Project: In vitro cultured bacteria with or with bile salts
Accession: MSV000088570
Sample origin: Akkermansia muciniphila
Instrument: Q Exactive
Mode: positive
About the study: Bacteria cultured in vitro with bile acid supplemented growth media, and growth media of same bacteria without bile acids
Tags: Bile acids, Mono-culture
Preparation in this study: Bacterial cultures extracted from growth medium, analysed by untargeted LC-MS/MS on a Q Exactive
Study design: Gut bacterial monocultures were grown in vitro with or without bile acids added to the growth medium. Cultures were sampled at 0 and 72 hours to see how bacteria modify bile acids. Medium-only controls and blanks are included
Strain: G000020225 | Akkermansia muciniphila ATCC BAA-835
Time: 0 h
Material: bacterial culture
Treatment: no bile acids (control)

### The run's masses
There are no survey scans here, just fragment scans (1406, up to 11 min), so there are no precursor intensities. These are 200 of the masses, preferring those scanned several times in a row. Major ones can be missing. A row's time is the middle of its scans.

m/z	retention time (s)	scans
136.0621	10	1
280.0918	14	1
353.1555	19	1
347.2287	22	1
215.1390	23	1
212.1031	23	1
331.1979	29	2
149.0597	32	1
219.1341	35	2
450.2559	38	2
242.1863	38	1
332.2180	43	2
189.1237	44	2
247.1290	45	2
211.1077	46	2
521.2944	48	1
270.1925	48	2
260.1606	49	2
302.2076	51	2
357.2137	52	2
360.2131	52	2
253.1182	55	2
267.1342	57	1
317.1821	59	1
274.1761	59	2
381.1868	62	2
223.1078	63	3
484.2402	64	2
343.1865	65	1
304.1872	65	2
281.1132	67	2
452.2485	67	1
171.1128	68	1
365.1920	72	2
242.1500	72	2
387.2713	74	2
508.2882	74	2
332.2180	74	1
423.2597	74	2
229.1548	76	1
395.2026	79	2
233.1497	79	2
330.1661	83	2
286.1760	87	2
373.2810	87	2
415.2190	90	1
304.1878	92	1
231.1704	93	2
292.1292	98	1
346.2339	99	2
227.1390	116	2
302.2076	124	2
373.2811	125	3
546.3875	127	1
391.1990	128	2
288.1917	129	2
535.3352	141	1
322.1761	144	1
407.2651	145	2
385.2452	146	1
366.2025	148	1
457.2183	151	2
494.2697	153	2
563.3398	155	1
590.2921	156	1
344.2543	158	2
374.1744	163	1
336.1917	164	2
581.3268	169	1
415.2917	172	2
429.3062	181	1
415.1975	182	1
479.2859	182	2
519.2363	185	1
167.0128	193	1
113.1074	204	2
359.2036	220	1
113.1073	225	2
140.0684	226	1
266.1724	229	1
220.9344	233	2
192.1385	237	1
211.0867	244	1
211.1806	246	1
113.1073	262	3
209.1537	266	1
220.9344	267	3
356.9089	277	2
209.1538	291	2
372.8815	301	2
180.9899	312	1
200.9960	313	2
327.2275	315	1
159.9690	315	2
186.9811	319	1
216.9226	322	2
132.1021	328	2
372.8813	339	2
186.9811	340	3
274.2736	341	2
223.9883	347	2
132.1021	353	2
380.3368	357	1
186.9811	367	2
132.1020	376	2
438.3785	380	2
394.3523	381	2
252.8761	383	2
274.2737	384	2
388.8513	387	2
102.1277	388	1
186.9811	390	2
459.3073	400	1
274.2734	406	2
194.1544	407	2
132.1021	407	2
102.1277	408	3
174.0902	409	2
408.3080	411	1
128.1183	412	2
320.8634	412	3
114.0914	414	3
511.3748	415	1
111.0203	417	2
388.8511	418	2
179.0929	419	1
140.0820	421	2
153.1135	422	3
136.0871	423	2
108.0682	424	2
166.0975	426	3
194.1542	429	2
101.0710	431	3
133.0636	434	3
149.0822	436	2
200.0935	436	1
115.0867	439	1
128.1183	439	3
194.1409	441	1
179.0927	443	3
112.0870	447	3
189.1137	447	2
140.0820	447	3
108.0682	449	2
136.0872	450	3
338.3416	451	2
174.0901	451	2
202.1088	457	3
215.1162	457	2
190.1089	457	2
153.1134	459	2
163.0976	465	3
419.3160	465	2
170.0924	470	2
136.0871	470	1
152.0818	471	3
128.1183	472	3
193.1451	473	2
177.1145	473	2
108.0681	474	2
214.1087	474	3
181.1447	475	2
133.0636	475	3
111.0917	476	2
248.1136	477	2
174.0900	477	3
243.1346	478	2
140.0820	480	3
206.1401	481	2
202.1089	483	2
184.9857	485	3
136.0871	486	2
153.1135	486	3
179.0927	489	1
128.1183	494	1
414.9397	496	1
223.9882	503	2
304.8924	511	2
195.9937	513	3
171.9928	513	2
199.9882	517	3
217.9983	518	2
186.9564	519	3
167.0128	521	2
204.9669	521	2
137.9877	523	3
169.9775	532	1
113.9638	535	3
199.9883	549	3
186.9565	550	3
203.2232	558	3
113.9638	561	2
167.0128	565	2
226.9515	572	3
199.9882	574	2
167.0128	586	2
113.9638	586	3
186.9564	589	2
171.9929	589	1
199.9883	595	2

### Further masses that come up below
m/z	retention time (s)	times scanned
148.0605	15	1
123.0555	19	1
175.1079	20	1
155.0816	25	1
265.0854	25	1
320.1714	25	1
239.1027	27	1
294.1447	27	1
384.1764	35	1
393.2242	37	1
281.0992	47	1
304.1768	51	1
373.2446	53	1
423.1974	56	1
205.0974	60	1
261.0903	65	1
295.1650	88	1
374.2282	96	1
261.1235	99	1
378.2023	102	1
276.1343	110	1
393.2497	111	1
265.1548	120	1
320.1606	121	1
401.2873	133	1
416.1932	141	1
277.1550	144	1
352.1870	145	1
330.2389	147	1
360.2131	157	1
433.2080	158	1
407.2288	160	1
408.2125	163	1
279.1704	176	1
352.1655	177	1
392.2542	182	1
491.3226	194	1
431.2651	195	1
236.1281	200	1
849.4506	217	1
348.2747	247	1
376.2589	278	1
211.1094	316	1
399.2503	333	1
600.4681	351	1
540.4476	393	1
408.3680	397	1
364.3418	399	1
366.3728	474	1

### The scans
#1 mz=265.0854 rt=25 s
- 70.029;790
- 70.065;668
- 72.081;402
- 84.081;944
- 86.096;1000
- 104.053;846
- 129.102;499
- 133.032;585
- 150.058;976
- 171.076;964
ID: [M+H]+ of C9H16N2O5S; a weak lead is CSCCC(NC(=O)CC(N)C(=O)O)C(=O)O or something close to it. Estimated probability 0.51.
Fragment ions:
  70.029: C3H4NO+
  70.065: C4H8N+
  72.081: C4H10N+
  84.081: C5H10N+
  86.096: C5H12N+
  104.053: C4H10NS+
  129.102: C6H13N2O+
  133.032: C5H9O2S+
  150.058: C5H12NO2S+
  171.076: C7H11N2O3+
Candidates for C9H16N2O5S [M+H]+, with the chance of each:
  38% CSCCC(NC(=O)CC(N)C(=O)O)C(=O)O
  13% Asp-Met, CSCCC(NC(=O)C(N)CC(=O)O)C(=O)O
  6% Methionyl-Aspartate, CSCCC(N)C(=O)NC(CC(=O)O)C(=O)O
  43% none of these

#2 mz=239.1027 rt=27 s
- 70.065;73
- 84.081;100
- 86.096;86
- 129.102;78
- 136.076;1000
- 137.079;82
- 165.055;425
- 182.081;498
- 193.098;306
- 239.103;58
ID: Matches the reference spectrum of Gly-Tyr. Formula C11H14N2O4, ion [M+H]+, structure NCC(=O)NC(Cc1ccc(O)cc1)C(=O)O.
Fragment ions:
  70.065: C4H8N+
  84.081: C5H10N+
  86.096: C5H12N+
  136.076: C8H10NO+ tyrosine immonium
  165.055: C9H9O3+ (*C(Cc1ccc(O)cc1)C(=O)O)
  182.081: C9H12NO3+ (*NC(Cc1ccc(O)cc1)C(=O)O)
  193.098: C10H13N2O2+
  239.103: C11H15N2O4+ precursor

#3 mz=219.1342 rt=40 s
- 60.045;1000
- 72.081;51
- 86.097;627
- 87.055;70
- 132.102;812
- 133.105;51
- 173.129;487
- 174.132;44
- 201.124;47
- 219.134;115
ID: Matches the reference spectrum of Serylleucine. Formula C9H18N2O4, ion [M+H]+, structure CC(C)CC(NC(=O)C(N)CO)C(=O)O. A positional isomer or stereoisomer could give the same spectrum.
Fragment ions:
  60.045: C2H6NO+
  72.081: C4H10N+
  86.097: C5H12N+
  87.055: C3H7N2O+
  132.102: C6H14NO2+
  173.129: C8H17N2O2+
  201.124: C9H17N2O3+
  219.134: C9H19N2O4+ precursor

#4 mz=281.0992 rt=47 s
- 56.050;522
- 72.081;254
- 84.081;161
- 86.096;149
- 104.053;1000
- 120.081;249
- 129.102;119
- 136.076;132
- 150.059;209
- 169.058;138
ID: Likely H-met-met-oh, CSCCC(N)C(=O)NC(CCSC)C(=O)O or a close isomer (C10H20N2O3S2, [M+H]+). Estimated probability 0.76.
Fragment ions:
  56.050: C3H6N+
  72.081: C4H10N+
  84.081: C5H10N+
  86.096: C5H12N+
  104.053: C4H10NS+
  120.081: C8H10N+
  129.102: C6H13N2O+
  136.076: C8H10NO+
  150.059: C5H12NO2S+

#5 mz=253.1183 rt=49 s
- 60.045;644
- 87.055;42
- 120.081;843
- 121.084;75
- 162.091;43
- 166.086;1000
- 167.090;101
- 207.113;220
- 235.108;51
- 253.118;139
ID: [M+H]+, C12H16N2O4, NC(CO)C(=O)NC(Cc1ccccc1)C(=O)O, Ser-phe [level 2].
Fragment ions:
  60.045: C2H6NO+
  87.055: C3H7N2O+
  120.081: C8H10N+ phenylalanine immonium
  162.091: C10H12NO+
  166.086: C9H12NO2+ (*NC(Cc1ccccc1)C(=O)O)
  207.113: C11H15N2O2+
  235.108: C12H15N2O3+
  253.118: C12H17N2O4+ precursor

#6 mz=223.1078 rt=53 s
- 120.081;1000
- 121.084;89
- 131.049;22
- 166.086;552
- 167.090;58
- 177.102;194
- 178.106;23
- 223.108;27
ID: [M+H]+, C11H14N2O3, NCC(=O)NC(Cc1ccccc1)C(=O)O, Glycyl-L-phenylalanine [level 2].
Fragment ions:
  120.081: C8H10N+ phenylalanine immonium
  131.049: C9H7O+
  166.086: C9H12NO2+ (*NC(Cc1ccccc1)C(=O)O)
  177.102: C10H13N2O+
  223.108: C11H15N2O3+ precursor

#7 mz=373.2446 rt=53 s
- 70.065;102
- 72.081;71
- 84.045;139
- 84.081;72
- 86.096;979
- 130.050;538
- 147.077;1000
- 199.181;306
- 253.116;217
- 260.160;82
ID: [M+H]+ of C17H32N4O5; a weak lead is Ile-Ile-Gln, CCC(C)C(N)C(=O)NC(C(=O)NC(CCC(N)=O)C(=O)O)C(C)CC or something close to it. Estimated probability 0.52.
Fragment ions:
  70.065: C4H8N+
  72.081: C4H10N+
  84.045: C4H6NO+
  84.081: C5H10N+
  86.096: C5H12N+
  130.050: C5H8NO3+
  147.077: C5H11N2O3+
  199.181: C11H23N2O+
  260.160: C11H22N3O4+
Candidates for C17H32N4O5 [M+H]+, with the chance of each:
  12% Ile-Ile-Gln, CCC(C)C(N)C(=O)NC(C(=O)NC(CCC(N)=O)C(=O)O)C(C)CC
  4% Ile-Leu-Gln, CCC(C)C(N)C(=O)NC(CC(C)C)C(=O)NC(CCC(N)=O)C(=O)O
  3% Leu-Leu-Gln, CC(C)CC(N)C(=O)NC(CC(C)C)C(=O)NC(CCC(N)=O)C(=O)O
  81% none of these

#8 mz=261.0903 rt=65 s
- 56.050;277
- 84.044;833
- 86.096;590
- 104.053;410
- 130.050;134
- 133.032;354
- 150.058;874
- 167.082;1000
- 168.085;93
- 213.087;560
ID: PyroGlu-Met, C10H16N2O4S, [M+H]+, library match (level 2). SMILES CSCCC(NC(=O)C1CCC(=O)N1)C(=O)O.
Fragment ions:
  84.044: C4H6NO+ (*C1CCC(=O)N1)
  86.096: C5H12N+
  104.053: C4H10NS+
  130.050: C5H8NO3+
  133.032: C5H9O2S+ (*C(CCSC)C(=O)O)
  150.058: C5H12NO2S+ (*NC(CCSC)C(=O)O)
  167.082: C8H11N2O2+
  213.087: C9H13N2O4+

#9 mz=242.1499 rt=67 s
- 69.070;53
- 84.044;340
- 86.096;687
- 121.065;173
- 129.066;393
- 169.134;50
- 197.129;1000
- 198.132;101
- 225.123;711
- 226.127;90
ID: [M+H]+ of C11H19N3O3; a weak lead is CC(C)CC1NC(=O)C(CCC(N)=O)NC1=O or something close to it. Estimated probability 0.63.
Fragment ions:
  69.070: C5H9+
  84.044: C4H6NO+
  86.096: C5H12N+
  121.065: C8H9O+
  129.066: C5H9N2O2+
  169.134: C9H17N2O+
  197.129: C10H17N2O2+
  225.123: C11H17N2O3+

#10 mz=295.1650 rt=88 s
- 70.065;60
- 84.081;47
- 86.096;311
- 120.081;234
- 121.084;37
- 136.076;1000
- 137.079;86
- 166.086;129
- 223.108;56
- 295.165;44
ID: Level 2: H-Tyr-Leu-OH | C15H22N2O4 | [M+H]+ | CC(C)CC(NC(=O)C(N)Cc1ccc(O)cc1)C(=O)O Stereochemistry is not determined.
Fragment ions:
  70.065: C4H8N+
  84.081: C5H10N+
  86.096: C5H12N+
  120.081: C8H10N+
  136.076: C8H10NO+
  166.086: C9H12NO2+
  295.165: C15H23N2O4+ precursor

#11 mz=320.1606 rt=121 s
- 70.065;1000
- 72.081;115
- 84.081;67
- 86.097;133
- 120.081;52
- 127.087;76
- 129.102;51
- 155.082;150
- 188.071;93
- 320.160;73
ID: [M+H]+ of C16H21N3O4; a weak lead is Pro-Gly-Phe, O=C(CNC(=O)C1CCCN1)NC(Cc1ccccc1)C(=O)O or something close to it. Estimated probability 0.66.
Fragment ions:
  70.065: C4H8N+
  72.081: C4H10N+
  84.081: C5H10N+
  86.097: C5H12N+
  120.081: C8H10N+
  127.087: C6H11N2O+
  129.102: C6H13N2O+
  155.082: C7H11N2O2+
  188.071: C11H10NO2+
  320.160: C16H22N3O4+ precursor

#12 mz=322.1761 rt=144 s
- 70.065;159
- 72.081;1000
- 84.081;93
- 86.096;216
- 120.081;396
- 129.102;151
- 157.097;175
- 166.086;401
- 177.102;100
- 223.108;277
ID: [M+H]+ of C16H23N3O4; a weak lead is Val-Gly-Phe, CC(C)C(N)C(=O)NCC(=O)NC(Cc1ccccc1)C(=O)O or something close to it. Estimated probability 0.65.
Fragment ions:
  70.065: C4H8N+
  72.081: C4H10N+
  84.081: C5H10N+
  86.096: C5H12N+
  120.081: C8H10N+
  129.102: C6H13N2O+
  157.097: C7H13N2O2+
  166.086: C9H12NO2+
  177.102: C10H13N2O+
  223.108: C11H15N2O3+

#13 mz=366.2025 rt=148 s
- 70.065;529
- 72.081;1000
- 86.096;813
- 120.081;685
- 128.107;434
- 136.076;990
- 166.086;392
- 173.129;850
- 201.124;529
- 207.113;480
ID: [M+H]+ of C18H27N3O5; a weak lead is Ser-Ile-Phe, CCC(C)C(NC(=O)C(N)CO)C(=O)NC(Cc1ccccc1)C(=O)O or something close to it. Estimated probability 0.51. Class: Polypeptides.
Fragment ions:
  70.065: C4H8N+
  72.081: C4H10N+
  86.096: C5H12N+
  120.081: C8H10N+
  128.107: C7H14NO+
  136.076: C8H10NO+
  166.086: C9H12NO2+
  173.129: C8H17N2O2+
  201.124: C9H17N2O3+
  207.113: C11H15N2O2+

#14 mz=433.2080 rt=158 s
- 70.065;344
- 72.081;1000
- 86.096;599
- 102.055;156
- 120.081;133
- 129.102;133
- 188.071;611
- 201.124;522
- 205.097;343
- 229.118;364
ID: [M+H]+ of C21H28N4O6; a weak lead is CC(C)C(N)C(=O)NC(CCC(=O)O)C(=O)NC(Cc1c[nH]c2ccccc12)C(=O)O or something close to it. Estimated probability 0.52.
Fragment ions:
  70.065: C4H8N+
  72.081: C4H10N+
  86.096: C5H12N+
  102.055: C4H8NO2+
  120.081: C8H10N+
  129.102: C6H13N2O+
  188.071: C11H10NO2+
  201.124: C9H17N2O3+
  205.097: C11H13N2O2+
  229.118: C10H17N2O4+
Candidates for C21H28N4O6 [M+H]+, with the chance of each:
  34% CC(C)C(N)C(=O)NC(CCC(=O)O)C(=O)NC(Cc1c[nH]c2ccccc12)C(=O)O
  7% CC(C)C(NC(=O)C(N)CCC(=O)O)C(=O)NC(Cc1c[nH]c2ccccc12)C(=O)O
  59% none of these

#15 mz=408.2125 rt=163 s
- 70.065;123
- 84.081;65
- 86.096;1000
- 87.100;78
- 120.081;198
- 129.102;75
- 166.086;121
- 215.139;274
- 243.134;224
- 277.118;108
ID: [M+H]+ of C20H29N3O6; a weak lead is Ile-Glu-Phe, CCC(C)C(N)C(=O)NC(CCC(=O)O)C(=O)NC(Cc1ccccc1)C(=O)O or something close to it. Estimated probability 0.52.
Fragment ions:
  70.065: C4H8N+
  84.081: C5H10N+
  86.096: C5H12N+
  120.081: C8H10N+
  129.102: C6H13N2O+
  166.086: C9H12NO2+
  215.139: C10H19N2O3+
  243.134: C11H19N2O4+
  277.118: C14H17N2O4+
Candidates for C20H29N3O6 [M+H]+, with the chance of each:
  34% Ile-Glu-Phe, CCC(C)C(N)C(=O)NC(CCC(=O)O)C(=O)NC(Cc1ccccc1)C(=O)O
  9% Leu-Glu-Phe, CC(C)CC(N)C(=O)NC(CCC(=O)O)C(=O)NC(Cc1ccccc1)C(=O)O
  4% Glu-Ile-Phe, CCC(C)C(NC(=O)C(N)CCC(=O)O)C(=O)NC(Cc1ccccc1)C(=O)O
  53% none of these

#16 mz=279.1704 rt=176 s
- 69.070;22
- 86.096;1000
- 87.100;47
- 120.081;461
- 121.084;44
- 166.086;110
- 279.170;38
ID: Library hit: H-Leu-Phe-OH; C15H22N2O3; [M+H]+; CC(C)CC(N)C(=O)NC(Cc1ccccc1)C(=O)O. A positional isomer or stereoisomer could give the same spectrum.
Fragment ions:
  69.070: C5H9+
  86.096: C5H12N+
  120.081: C8H10N+
  166.086: C9H12NO2+
  279.170: C15H23N2O3+ precursor

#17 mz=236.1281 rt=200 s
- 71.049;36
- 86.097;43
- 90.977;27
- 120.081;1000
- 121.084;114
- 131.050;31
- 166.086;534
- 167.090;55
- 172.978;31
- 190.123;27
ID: Neutral formula C13H17NO3 ([M+H]+); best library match Phe-C4:0, SMILES CCCC(=O)NC(Cc1ccccc1)C(=O)O.
Fragment ions:
  71.049: C4H7O+ (*C(=O)CCC)
  120.081: C8H10N+ phenylalanine immonium
  131.050: C9H7O+
  166.086: C9H12NO2+ (*NC(Cc1ccccc1)C(=O)O)
  190.123: C12H16NO+

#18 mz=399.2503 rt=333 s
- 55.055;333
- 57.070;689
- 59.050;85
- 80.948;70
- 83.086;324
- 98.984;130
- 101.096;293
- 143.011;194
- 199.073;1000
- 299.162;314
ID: [M+H]+ of C18H39O7P: Tri(butoxyethyl)phosphate, CCCCOCCOP(=O)(OCCOCCCC)OCCOCCCC. Estimated probability 0.95.
Fragment ions:
  55.055: C4H7+
  57.070: C4H9+ (*CCCC)
  59.050: C3H7O+
  83.086: C6H11+
  98.984: H4O4P+
  101.096: C6H13O+ (*CCOCCCC)
  143.011: C2H8O5P+
  199.073: C6H16O5P+
  299.162: C12H28O6P+ (*OP(=O)(OCCOCCCC)OCCOCCCC)
Candidates for C18H39O7P [M+H]+, with the chance of each:
  95% Tri(butoxyethyl)phosphate, CCCCOCCOP(=O)(OCCOCCCC)OCCOCCCC
  5% none of these

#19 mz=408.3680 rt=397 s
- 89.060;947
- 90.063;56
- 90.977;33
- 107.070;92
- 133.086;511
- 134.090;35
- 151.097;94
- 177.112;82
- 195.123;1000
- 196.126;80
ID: [M+NH4]+ of C22H46O5; a weak lead is 2-[2-[2-(2-tetradecoxyethoxy)ethoxy]ethoxy]ethanol, CCCCCCCCCCCCCCOCCOCCOCCOCCO or something close to it. Estimated probability 0.63.
Fragment ions:
  107.070: C4H11O3+
  151.097: C6H15O4+
  195.123: C8H19O5+

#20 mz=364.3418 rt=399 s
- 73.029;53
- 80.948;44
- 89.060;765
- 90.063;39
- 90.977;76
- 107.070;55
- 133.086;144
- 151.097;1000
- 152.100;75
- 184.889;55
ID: [M+NH4]+ of C20H42O4; a weak lead is 2-[2-(2-tetradecoxyethoxy)ethoxy]ethanol, CCCCCCCCCCCCCCOCCOCCOCCO or something close to it. Estimated probability 0.52. Class: Organooxygen compounds.
Fragment ions:
  73.029: C3H5O2+
  107.070: C4H11O3+
  151.097: C6H15O4+

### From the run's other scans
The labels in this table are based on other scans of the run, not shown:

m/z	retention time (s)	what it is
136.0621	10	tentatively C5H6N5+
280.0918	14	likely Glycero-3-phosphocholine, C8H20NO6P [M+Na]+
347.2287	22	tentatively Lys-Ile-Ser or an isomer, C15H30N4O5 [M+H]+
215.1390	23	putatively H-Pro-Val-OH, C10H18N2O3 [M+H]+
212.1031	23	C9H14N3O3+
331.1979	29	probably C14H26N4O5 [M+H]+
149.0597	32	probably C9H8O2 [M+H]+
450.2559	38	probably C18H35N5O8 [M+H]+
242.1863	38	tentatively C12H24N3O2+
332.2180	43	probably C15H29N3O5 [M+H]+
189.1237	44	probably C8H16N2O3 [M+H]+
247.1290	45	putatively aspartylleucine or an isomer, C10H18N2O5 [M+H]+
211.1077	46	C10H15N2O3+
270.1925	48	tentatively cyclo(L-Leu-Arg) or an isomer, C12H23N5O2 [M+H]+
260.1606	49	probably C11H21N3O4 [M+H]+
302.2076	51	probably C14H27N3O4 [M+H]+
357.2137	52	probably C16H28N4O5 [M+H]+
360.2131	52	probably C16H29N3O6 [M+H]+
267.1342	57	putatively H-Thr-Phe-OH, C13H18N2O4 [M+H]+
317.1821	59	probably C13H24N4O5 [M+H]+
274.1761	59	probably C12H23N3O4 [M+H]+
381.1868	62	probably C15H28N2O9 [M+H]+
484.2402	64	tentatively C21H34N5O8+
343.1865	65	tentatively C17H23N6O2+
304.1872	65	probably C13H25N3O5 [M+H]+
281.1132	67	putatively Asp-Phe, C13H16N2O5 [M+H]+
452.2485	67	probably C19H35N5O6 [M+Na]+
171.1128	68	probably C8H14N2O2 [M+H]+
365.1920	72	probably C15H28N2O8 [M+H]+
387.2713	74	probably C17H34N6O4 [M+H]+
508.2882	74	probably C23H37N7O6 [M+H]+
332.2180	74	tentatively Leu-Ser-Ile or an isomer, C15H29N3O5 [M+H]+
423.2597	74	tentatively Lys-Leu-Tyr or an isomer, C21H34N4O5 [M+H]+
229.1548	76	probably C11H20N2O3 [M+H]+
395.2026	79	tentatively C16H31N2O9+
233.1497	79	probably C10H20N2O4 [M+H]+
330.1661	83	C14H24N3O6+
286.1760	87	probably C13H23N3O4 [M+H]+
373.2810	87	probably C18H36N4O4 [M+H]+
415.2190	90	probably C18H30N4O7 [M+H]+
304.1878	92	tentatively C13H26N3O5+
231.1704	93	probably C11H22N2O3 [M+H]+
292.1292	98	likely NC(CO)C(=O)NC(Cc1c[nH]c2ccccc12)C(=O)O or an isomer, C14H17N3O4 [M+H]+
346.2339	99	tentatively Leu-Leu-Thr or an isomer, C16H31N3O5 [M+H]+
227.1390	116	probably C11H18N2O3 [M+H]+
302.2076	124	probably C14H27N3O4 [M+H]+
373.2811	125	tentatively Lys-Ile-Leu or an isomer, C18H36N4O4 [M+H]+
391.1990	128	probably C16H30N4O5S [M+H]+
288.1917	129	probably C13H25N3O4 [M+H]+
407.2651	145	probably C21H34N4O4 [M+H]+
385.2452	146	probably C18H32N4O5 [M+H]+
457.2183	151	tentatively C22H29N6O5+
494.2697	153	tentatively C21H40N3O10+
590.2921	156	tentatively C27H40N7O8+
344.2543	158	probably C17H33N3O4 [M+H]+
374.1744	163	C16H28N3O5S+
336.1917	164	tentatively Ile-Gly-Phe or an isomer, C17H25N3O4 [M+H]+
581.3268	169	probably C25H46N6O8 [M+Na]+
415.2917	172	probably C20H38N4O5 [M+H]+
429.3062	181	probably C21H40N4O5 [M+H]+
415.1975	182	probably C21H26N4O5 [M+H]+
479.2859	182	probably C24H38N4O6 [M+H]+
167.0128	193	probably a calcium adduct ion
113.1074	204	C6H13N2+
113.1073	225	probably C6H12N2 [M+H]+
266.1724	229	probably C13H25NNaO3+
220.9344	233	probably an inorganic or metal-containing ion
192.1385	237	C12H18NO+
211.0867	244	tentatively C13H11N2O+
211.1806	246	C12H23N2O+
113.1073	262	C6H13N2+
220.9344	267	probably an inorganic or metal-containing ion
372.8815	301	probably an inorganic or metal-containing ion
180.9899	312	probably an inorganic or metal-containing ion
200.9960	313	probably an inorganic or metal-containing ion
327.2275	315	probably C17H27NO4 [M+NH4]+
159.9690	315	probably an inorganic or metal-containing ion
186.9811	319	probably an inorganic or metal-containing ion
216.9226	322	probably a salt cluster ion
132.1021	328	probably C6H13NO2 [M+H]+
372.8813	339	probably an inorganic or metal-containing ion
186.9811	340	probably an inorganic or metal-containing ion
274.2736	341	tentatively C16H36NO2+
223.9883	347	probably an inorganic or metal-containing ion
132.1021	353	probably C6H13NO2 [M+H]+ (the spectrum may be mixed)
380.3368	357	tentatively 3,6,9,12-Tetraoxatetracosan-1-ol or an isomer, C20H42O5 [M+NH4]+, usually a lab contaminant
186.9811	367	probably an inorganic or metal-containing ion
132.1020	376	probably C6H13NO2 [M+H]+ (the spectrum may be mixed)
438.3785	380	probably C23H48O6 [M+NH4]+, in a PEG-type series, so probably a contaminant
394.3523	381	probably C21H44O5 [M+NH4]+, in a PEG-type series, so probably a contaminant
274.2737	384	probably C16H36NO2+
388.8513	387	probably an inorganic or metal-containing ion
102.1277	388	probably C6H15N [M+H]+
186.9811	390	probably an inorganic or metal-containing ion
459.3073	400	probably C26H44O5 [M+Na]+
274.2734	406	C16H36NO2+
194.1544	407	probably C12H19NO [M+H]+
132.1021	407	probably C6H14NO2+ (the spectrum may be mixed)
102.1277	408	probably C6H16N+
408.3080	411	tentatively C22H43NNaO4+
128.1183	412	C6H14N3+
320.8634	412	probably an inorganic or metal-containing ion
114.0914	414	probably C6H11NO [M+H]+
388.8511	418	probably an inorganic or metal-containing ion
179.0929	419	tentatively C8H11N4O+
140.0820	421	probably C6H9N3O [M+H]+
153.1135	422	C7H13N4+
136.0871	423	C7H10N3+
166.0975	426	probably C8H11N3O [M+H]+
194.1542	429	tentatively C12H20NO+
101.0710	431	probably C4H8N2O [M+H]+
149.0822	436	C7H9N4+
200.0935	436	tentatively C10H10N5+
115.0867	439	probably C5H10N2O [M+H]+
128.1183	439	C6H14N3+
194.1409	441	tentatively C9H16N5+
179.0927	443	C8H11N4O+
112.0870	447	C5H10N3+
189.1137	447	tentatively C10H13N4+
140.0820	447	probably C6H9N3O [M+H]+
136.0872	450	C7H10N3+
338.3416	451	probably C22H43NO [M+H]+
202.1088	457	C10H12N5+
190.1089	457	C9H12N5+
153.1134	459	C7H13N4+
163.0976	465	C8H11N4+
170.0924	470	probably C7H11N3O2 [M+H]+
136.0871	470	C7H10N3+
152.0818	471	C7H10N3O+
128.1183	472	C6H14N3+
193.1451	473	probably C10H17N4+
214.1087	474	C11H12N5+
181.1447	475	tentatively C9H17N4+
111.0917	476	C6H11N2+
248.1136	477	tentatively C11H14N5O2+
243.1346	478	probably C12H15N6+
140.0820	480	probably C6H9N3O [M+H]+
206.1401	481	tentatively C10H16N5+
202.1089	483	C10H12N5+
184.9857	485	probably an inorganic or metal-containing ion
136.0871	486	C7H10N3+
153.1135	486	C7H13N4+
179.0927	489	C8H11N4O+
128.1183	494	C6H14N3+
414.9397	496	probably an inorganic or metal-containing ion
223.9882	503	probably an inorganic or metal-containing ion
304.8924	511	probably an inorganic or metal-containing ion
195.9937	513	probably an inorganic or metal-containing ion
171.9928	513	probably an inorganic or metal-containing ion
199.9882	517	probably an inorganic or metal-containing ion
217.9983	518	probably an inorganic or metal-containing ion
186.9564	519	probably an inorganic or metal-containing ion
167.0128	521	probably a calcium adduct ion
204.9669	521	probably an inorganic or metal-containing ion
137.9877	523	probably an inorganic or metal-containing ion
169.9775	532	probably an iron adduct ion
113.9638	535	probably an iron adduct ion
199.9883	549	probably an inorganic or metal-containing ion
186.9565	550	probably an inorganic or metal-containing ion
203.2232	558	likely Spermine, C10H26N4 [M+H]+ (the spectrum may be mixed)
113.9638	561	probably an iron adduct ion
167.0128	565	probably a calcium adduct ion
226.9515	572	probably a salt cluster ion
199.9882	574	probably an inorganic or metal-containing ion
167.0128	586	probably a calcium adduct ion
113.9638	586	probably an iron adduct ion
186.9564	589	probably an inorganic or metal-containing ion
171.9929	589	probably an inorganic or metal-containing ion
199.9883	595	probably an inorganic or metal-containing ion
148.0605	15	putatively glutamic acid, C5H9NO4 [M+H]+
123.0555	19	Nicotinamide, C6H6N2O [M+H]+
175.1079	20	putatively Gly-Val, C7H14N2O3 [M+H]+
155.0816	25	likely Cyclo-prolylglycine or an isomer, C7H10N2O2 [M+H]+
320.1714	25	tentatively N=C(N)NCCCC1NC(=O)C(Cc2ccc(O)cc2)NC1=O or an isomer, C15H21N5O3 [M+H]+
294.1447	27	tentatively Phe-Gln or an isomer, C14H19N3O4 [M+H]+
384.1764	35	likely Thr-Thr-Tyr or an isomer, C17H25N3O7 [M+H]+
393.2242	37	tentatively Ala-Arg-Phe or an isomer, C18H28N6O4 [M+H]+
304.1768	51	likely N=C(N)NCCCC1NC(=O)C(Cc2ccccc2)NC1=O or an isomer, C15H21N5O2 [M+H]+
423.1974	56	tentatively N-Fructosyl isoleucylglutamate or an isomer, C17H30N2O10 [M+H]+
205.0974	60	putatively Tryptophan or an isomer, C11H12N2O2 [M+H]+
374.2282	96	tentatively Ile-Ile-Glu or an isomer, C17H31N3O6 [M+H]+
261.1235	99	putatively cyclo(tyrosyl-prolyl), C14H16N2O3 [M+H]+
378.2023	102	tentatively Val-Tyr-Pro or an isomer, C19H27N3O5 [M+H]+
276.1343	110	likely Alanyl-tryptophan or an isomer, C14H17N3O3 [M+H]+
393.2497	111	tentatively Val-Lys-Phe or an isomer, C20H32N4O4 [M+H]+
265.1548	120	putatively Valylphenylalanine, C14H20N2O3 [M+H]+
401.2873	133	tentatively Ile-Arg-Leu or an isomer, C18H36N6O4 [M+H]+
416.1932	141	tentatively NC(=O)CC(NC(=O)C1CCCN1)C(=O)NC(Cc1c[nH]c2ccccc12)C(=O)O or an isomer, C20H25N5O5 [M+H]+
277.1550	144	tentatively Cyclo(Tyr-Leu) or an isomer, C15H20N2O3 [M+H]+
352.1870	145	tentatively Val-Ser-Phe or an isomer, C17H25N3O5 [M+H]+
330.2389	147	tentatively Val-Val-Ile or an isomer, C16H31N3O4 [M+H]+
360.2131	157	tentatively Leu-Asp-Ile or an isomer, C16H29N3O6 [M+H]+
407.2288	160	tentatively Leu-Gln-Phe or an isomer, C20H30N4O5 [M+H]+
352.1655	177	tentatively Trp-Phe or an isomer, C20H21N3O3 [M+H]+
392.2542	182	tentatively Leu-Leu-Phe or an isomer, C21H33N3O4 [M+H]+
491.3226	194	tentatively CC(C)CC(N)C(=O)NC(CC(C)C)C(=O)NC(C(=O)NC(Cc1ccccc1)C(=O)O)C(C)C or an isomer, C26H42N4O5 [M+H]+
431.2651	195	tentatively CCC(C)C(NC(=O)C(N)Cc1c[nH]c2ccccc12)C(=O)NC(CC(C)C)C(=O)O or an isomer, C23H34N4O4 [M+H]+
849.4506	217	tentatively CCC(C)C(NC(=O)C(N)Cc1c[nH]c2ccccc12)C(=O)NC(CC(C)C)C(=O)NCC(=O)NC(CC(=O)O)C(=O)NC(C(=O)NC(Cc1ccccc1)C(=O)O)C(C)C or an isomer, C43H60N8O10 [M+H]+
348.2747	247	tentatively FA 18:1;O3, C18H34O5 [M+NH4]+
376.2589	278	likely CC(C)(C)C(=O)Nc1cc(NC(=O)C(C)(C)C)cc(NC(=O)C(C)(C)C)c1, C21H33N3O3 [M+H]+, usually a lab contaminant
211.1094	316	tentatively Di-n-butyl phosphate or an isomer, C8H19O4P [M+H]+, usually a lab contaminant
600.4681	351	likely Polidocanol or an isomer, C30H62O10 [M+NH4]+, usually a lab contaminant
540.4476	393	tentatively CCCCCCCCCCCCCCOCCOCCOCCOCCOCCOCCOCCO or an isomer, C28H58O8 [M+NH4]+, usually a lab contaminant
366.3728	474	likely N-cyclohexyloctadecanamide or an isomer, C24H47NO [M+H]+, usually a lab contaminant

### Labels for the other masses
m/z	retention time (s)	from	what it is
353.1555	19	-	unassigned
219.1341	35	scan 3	putatively Serylleucine or an isomer, C9H18N2O4 [M+H]+
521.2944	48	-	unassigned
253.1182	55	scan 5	putatively Ser-phe, C12H16N2O4 [M+H]+
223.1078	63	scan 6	putatively Glycyl-L-phenylalanine, C11H14N2O3 [M+H]+
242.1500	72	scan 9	tentatively CC(C)CC1NC(=O)C(CCC(N)=O)NC1=O or an isomer, C11H19N3O3 [M+H]+
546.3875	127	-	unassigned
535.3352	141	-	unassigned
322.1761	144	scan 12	tentatively Val-Gly-Phe or an isomer, C16H23N3O4 [M+H]+
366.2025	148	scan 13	tentatively Ser-Ile-Phe or an isomer, C18H27N3O5 [M+H]+
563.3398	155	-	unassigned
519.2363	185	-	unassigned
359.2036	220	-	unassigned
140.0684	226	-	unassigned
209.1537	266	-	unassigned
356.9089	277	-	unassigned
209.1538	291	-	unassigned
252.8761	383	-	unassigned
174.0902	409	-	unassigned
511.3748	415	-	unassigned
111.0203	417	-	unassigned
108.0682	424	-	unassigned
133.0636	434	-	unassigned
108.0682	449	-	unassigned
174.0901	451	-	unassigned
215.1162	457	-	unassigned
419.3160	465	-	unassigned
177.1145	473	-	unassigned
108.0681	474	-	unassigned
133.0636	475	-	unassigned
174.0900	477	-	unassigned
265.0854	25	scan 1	tentatively CSCCC(NC(=O)CC(N)C(=O)O)C(=O)O or an isomer, C9H16N2O5S [M+H]+
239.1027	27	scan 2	putatively Gly-Tyr, C11H14N2O4 [M+H]+
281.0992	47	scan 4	likely H-met-met-oh or an isomer, C10H20N2O3S2 [M+H]+
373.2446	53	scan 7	tentatively Ile-Ile-Gln or an isomer, C17H32N4O5 [M+H]+
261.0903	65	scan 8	putatively PyroGlu-Met, C10H16N2O4S [M+H]+
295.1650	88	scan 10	putatively H-Tyr-Leu-OH or an isomer, C15H22N2O4 [M+H]+
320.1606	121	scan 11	tentatively Pro-Gly-Phe or an isomer, C16H21N3O4 [M+H]+
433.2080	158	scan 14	tentatively CC(C)C(N)C(=O)NC(CCC(=O)O)C(=O)NC(Cc1c[nH]c2ccccc12)C(=O)O or an isomer, C21H28N4O6 [M+H]+
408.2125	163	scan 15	tentatively Ile-Glu-Phe or an isomer, C20H29N3O6 [M+H]+
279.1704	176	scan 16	putatively H-Leu-Phe-OH or an isomer, C15H22N2O3 [M+H]+
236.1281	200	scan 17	putatively Phe-C4:0, C13H17NO3 [M+H]+
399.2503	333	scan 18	Tri(butoxyethyl)phosphate, C18H39O7P [M+H]+, usually a lab contaminant
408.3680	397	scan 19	tentatively 2-[2-[2-(2-tetradecoxyethoxy)ethoxy]ethoxy]ethanol or an isomer, C22H46O5 [M+NH4]+, usually a lab contaminant
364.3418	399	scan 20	tentatively 2-[2-(2-tetradecoxyethoxy)ethoxy]ethanol or an isomer, C20H42O4 [M+NH4]+, usually a lab contaminant

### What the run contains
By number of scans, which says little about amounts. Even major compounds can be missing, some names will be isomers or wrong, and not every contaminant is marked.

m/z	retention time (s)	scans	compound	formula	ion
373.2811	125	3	tentatively Lys-Ile-Leu or an isomer	C18H36N4O4	[M+H]+
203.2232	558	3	likely Spermine (the spectrum may be mixed)	C10H26N4	[M+H]+
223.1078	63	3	putatively Glycyl-L-phenylalanine	C11H14N2O3	[M+H]+
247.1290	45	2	putatively aspartylleucine or an isomer	C10H18N2O5	[M+H]+
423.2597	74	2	tentatively Lys-Leu-Tyr or an isomer	C21H34N4O5	[M+H]+
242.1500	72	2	tentatively CC(C)CC1NC(=O)C(CCC(N)=O)NC1=O or an isomer	C11H19N3O3	[M+H]+
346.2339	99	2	tentatively Leu-Leu-Thr or an isomer	C16H31N3O5	[M+H]+
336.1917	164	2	tentatively Ile-Gly-Phe or an isomer	C17H25N3O4	[M+H]+
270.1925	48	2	tentatively cyclo(L-Leu-Arg) or an isomer	C12H23N5O2	[M+H]+
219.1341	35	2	putatively Serylleucine or an isomer	C9H18N2O4	[M+H]+
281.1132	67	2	putatively Asp-Phe	C13H16N2O5	[M+H]+
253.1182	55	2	putatively Ser-phe	C12H16N2O4	[M+H]+
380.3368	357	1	tentatively 3,6,9,12-Tetraoxatetracosan-1-ol or an isomer, usually a lab contaminant	C20H42O5	[M+NH4]+
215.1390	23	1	putatively H-Pro-Val-OH	C10H18N2O3	[M+H]+
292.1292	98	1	likely NC(CO)C(=O)NC(Cc1c[nH]c2ccccc12)C(=O)O or an isomer	C14H17N3O4	[M+H]+
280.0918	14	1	likely Glycero-3-phosphocholine	C8H20NO6P	[M+Na]+
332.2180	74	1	tentatively Leu-Ser-Ile or an isomer	C15H29N3O5	[M+H]+
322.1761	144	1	tentatively Val-Gly-Phe or an isomer	C16H23N3O4	[M+H]+
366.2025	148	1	tentatively Ser-Ile-Phe or an isomer	C18H27N3O5	[M+H]+
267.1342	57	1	putatively H-Thr-Phe-OH	C13H18N2O4	[M+H]+
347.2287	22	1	tentatively Lys-Ile-Ser or an isomer	C15H30N4O5	[M+H]+
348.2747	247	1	tentatively FA 18:1;O3	C18H34O5	[M+NH4]+
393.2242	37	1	tentatively Ala-Arg-Phe or an isomer	C18H28N6O4	[M+H]+
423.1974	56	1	tentatively N-Fructosyl isoleucylglutamate or an isomer	C17H30N2O10	[M+H]+
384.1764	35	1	likely Thr-Thr-Tyr or an isomer	C17H25N3O7	[M+H]+
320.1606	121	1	tentatively Pro-Gly-Phe or an isomer	C16H21N3O4	[M+H]+
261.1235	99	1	putatively cyclo(tyrosyl-prolyl)	C14H16N2O3	[M+H]+
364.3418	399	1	tentatively 2-[2-(2-tetradecoxyethoxy)ethoxy]ethanol or an isomer, usually a lab contaminant	C20H42O4	[M+NH4]+
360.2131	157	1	tentatively Leu-Asp-Ile or an isomer	C16H29N3O6	[M+H]+
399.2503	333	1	Tri(butoxyethyl)phosphate, usually a lab contaminant	C18H39O7P	[M+H]+
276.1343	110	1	likely Alanyl-tryptophan or an isomer	C14H17N3O3	[M+H]+
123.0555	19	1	Nicotinamide	C6H6N2O	[M+H]+
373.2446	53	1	tentatively Ile-Ile-Gln or an isomer	C17H32N4O5	[M+H]+
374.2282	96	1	tentatively Ile-Ile-Glu or an isomer	C17H31N3O6	[M+H]+
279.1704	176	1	putatively H-Leu-Phe-OH or an isomer	C15H22N2O3	[M+H]+
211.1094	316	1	tentatively Di-n-butyl phosphate or an isomer, usually a lab contaminant	C8H19O4P	[M+H]+
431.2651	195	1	tentatively CCC(C)C(NC(=O)C(N)Cc1c[nH]c2ccccc12)C(=O)NC(CC(C)C)C(=O)O or an isomer	C23H34N4O4	[M+H]+
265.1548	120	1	putatively Valylphenylalanine	C14H20N2O3	[M+H]+
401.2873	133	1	tentatively Ile-Arg-Leu or an isomer	C18H36N6O4	[M+H]+
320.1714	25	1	tentatively N=C(N)NCCCC1NC(=O)C(Cc2ccc(O)cc2)NC1=O or an isomer	C15H21N5O3	[M+H]+
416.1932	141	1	tentatively NC(=O)CC(NC(=O)C1CCCN1)C(=O)NC(Cc1c[nH]c2ccccc12)C(=O)O or an isomer	C20H25N5O5	[M+H]+
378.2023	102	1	tentatively Val-Tyr-Pro or an isomer	C19H27N3O5	[M+H]+
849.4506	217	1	tentatively CCC(C)C(NC(=O)C(N)Cc1c[nH]c2ccccc12)C(=O)NC(CC(C)C)C(=O)NCC(=O)NC(CC(=O)O)C(=O)NC(C(=O)NC(Cc1ccccc1)C(=O)O)C(C)C or an isomer	C43H60N8O10	[M+H]+
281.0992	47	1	likely H-met-met-oh or an isomer	C10H20N2O3S2	[M+H]+
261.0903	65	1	putatively PyroGlu-Met	C10H16N2O4S	[M+H]+
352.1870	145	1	tentatively Val-Ser-Phe or an isomer	C17H25N3O5	[M+H]+
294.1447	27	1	tentatively Phe-Gln or an isomer	C14H19N3O4	[M+H]+
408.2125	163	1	tentatively Ile-Glu-Phe or an isomer	C20H29N3O6	[M+H]+
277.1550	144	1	tentatively Cyclo(Tyr-Leu) or an isomer	C15H20N2O3	[M+H]+
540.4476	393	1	tentatively CCCCCCCCCCCCCCOCCOCCOCCOCCOCCOCCOCCO or an isomer, usually a lab contaminant	C28H58O8	[M+NH4]+
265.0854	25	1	tentatively CSCCC(NC(=O)CC(N)C(=O)O)C(=O)O or an isomer	C9H16N2O5S	[M+H]+
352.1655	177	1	tentatively Trp-Phe or an isomer	C20H21N3O3	[M+H]+
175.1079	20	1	putatively Gly-Val	C7H14N2O3	[M+H]+
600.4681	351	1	likely Polidocanol or an isomer, usually a lab contaminant	C30H62O10	[M+NH4]+
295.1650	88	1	putatively H-Tyr-Leu-OH or an isomer	C15H22N2O4	[M+H]+
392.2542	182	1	tentatively Leu-Leu-Phe or an isomer	C21H33N3O4	[M+H]+
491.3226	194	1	tentatively CC(C)CC(N)C(=O)NC(CC(C)C)C(=O)NC(C(=O)NC(Cc1ccccc1)C(=O)O)C(C)C or an isomer	C26H42N4O5	[M+H]+
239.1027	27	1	putatively Gly-Tyr	C11H14N2O4	[M+H]+
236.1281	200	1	putatively Phe-C4:0	C13H17NO3	[M+H]+
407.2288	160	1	tentatively Leu-Gln-Phe or an isomer	C20H30N4O5	[M+H]+
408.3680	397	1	tentatively 2-[2-[2-(2-tetradecoxyethoxy)ethoxy]ethoxy]ethanol or an isomer, usually a lab contaminant	C22H46O5	[M+NH4]+
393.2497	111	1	tentatively Val-Lys-Phe or an isomer	C20H32N4O4	[M+H]+
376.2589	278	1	likely CC(C)(C)C(=O)Nc1cc(NC(=O)C(C)(C)C)cc(NC(=O)C(C)(C)C)c1, usually a lab contaminant	C21H33N3O3	[M+H]+
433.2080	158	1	tentatively CC(C)C(N)C(=O)NC(CCC(=O)O)C(=O)NC(Cc1c[nH]c2ccccc12)C(=O)O or an isomer	C21H28N4O6	[M+H]+
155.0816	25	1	likely Cyclo-prolylglycine or an isomer	C7H10N2O2	[M+H]+
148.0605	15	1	putatively glutamic acid	C5H9NO4	[M+H]+
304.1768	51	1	likely N=C(N)NCCCC1NC(=O)C(Cc2ccccc2)NC1=O or an isomer	C15H21N5O2	[M+H]+
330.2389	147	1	tentatively Val-Val-Ile or an isomer	C16H31N3O4	[M+H]+
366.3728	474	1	likely N-cyclohexyloctadecanamide or an isomer, usually a lab contaminant	C24H47NO	[M+H]+
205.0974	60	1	putatively Tryptophan or an isomer	C11H12N2O2	[M+H]+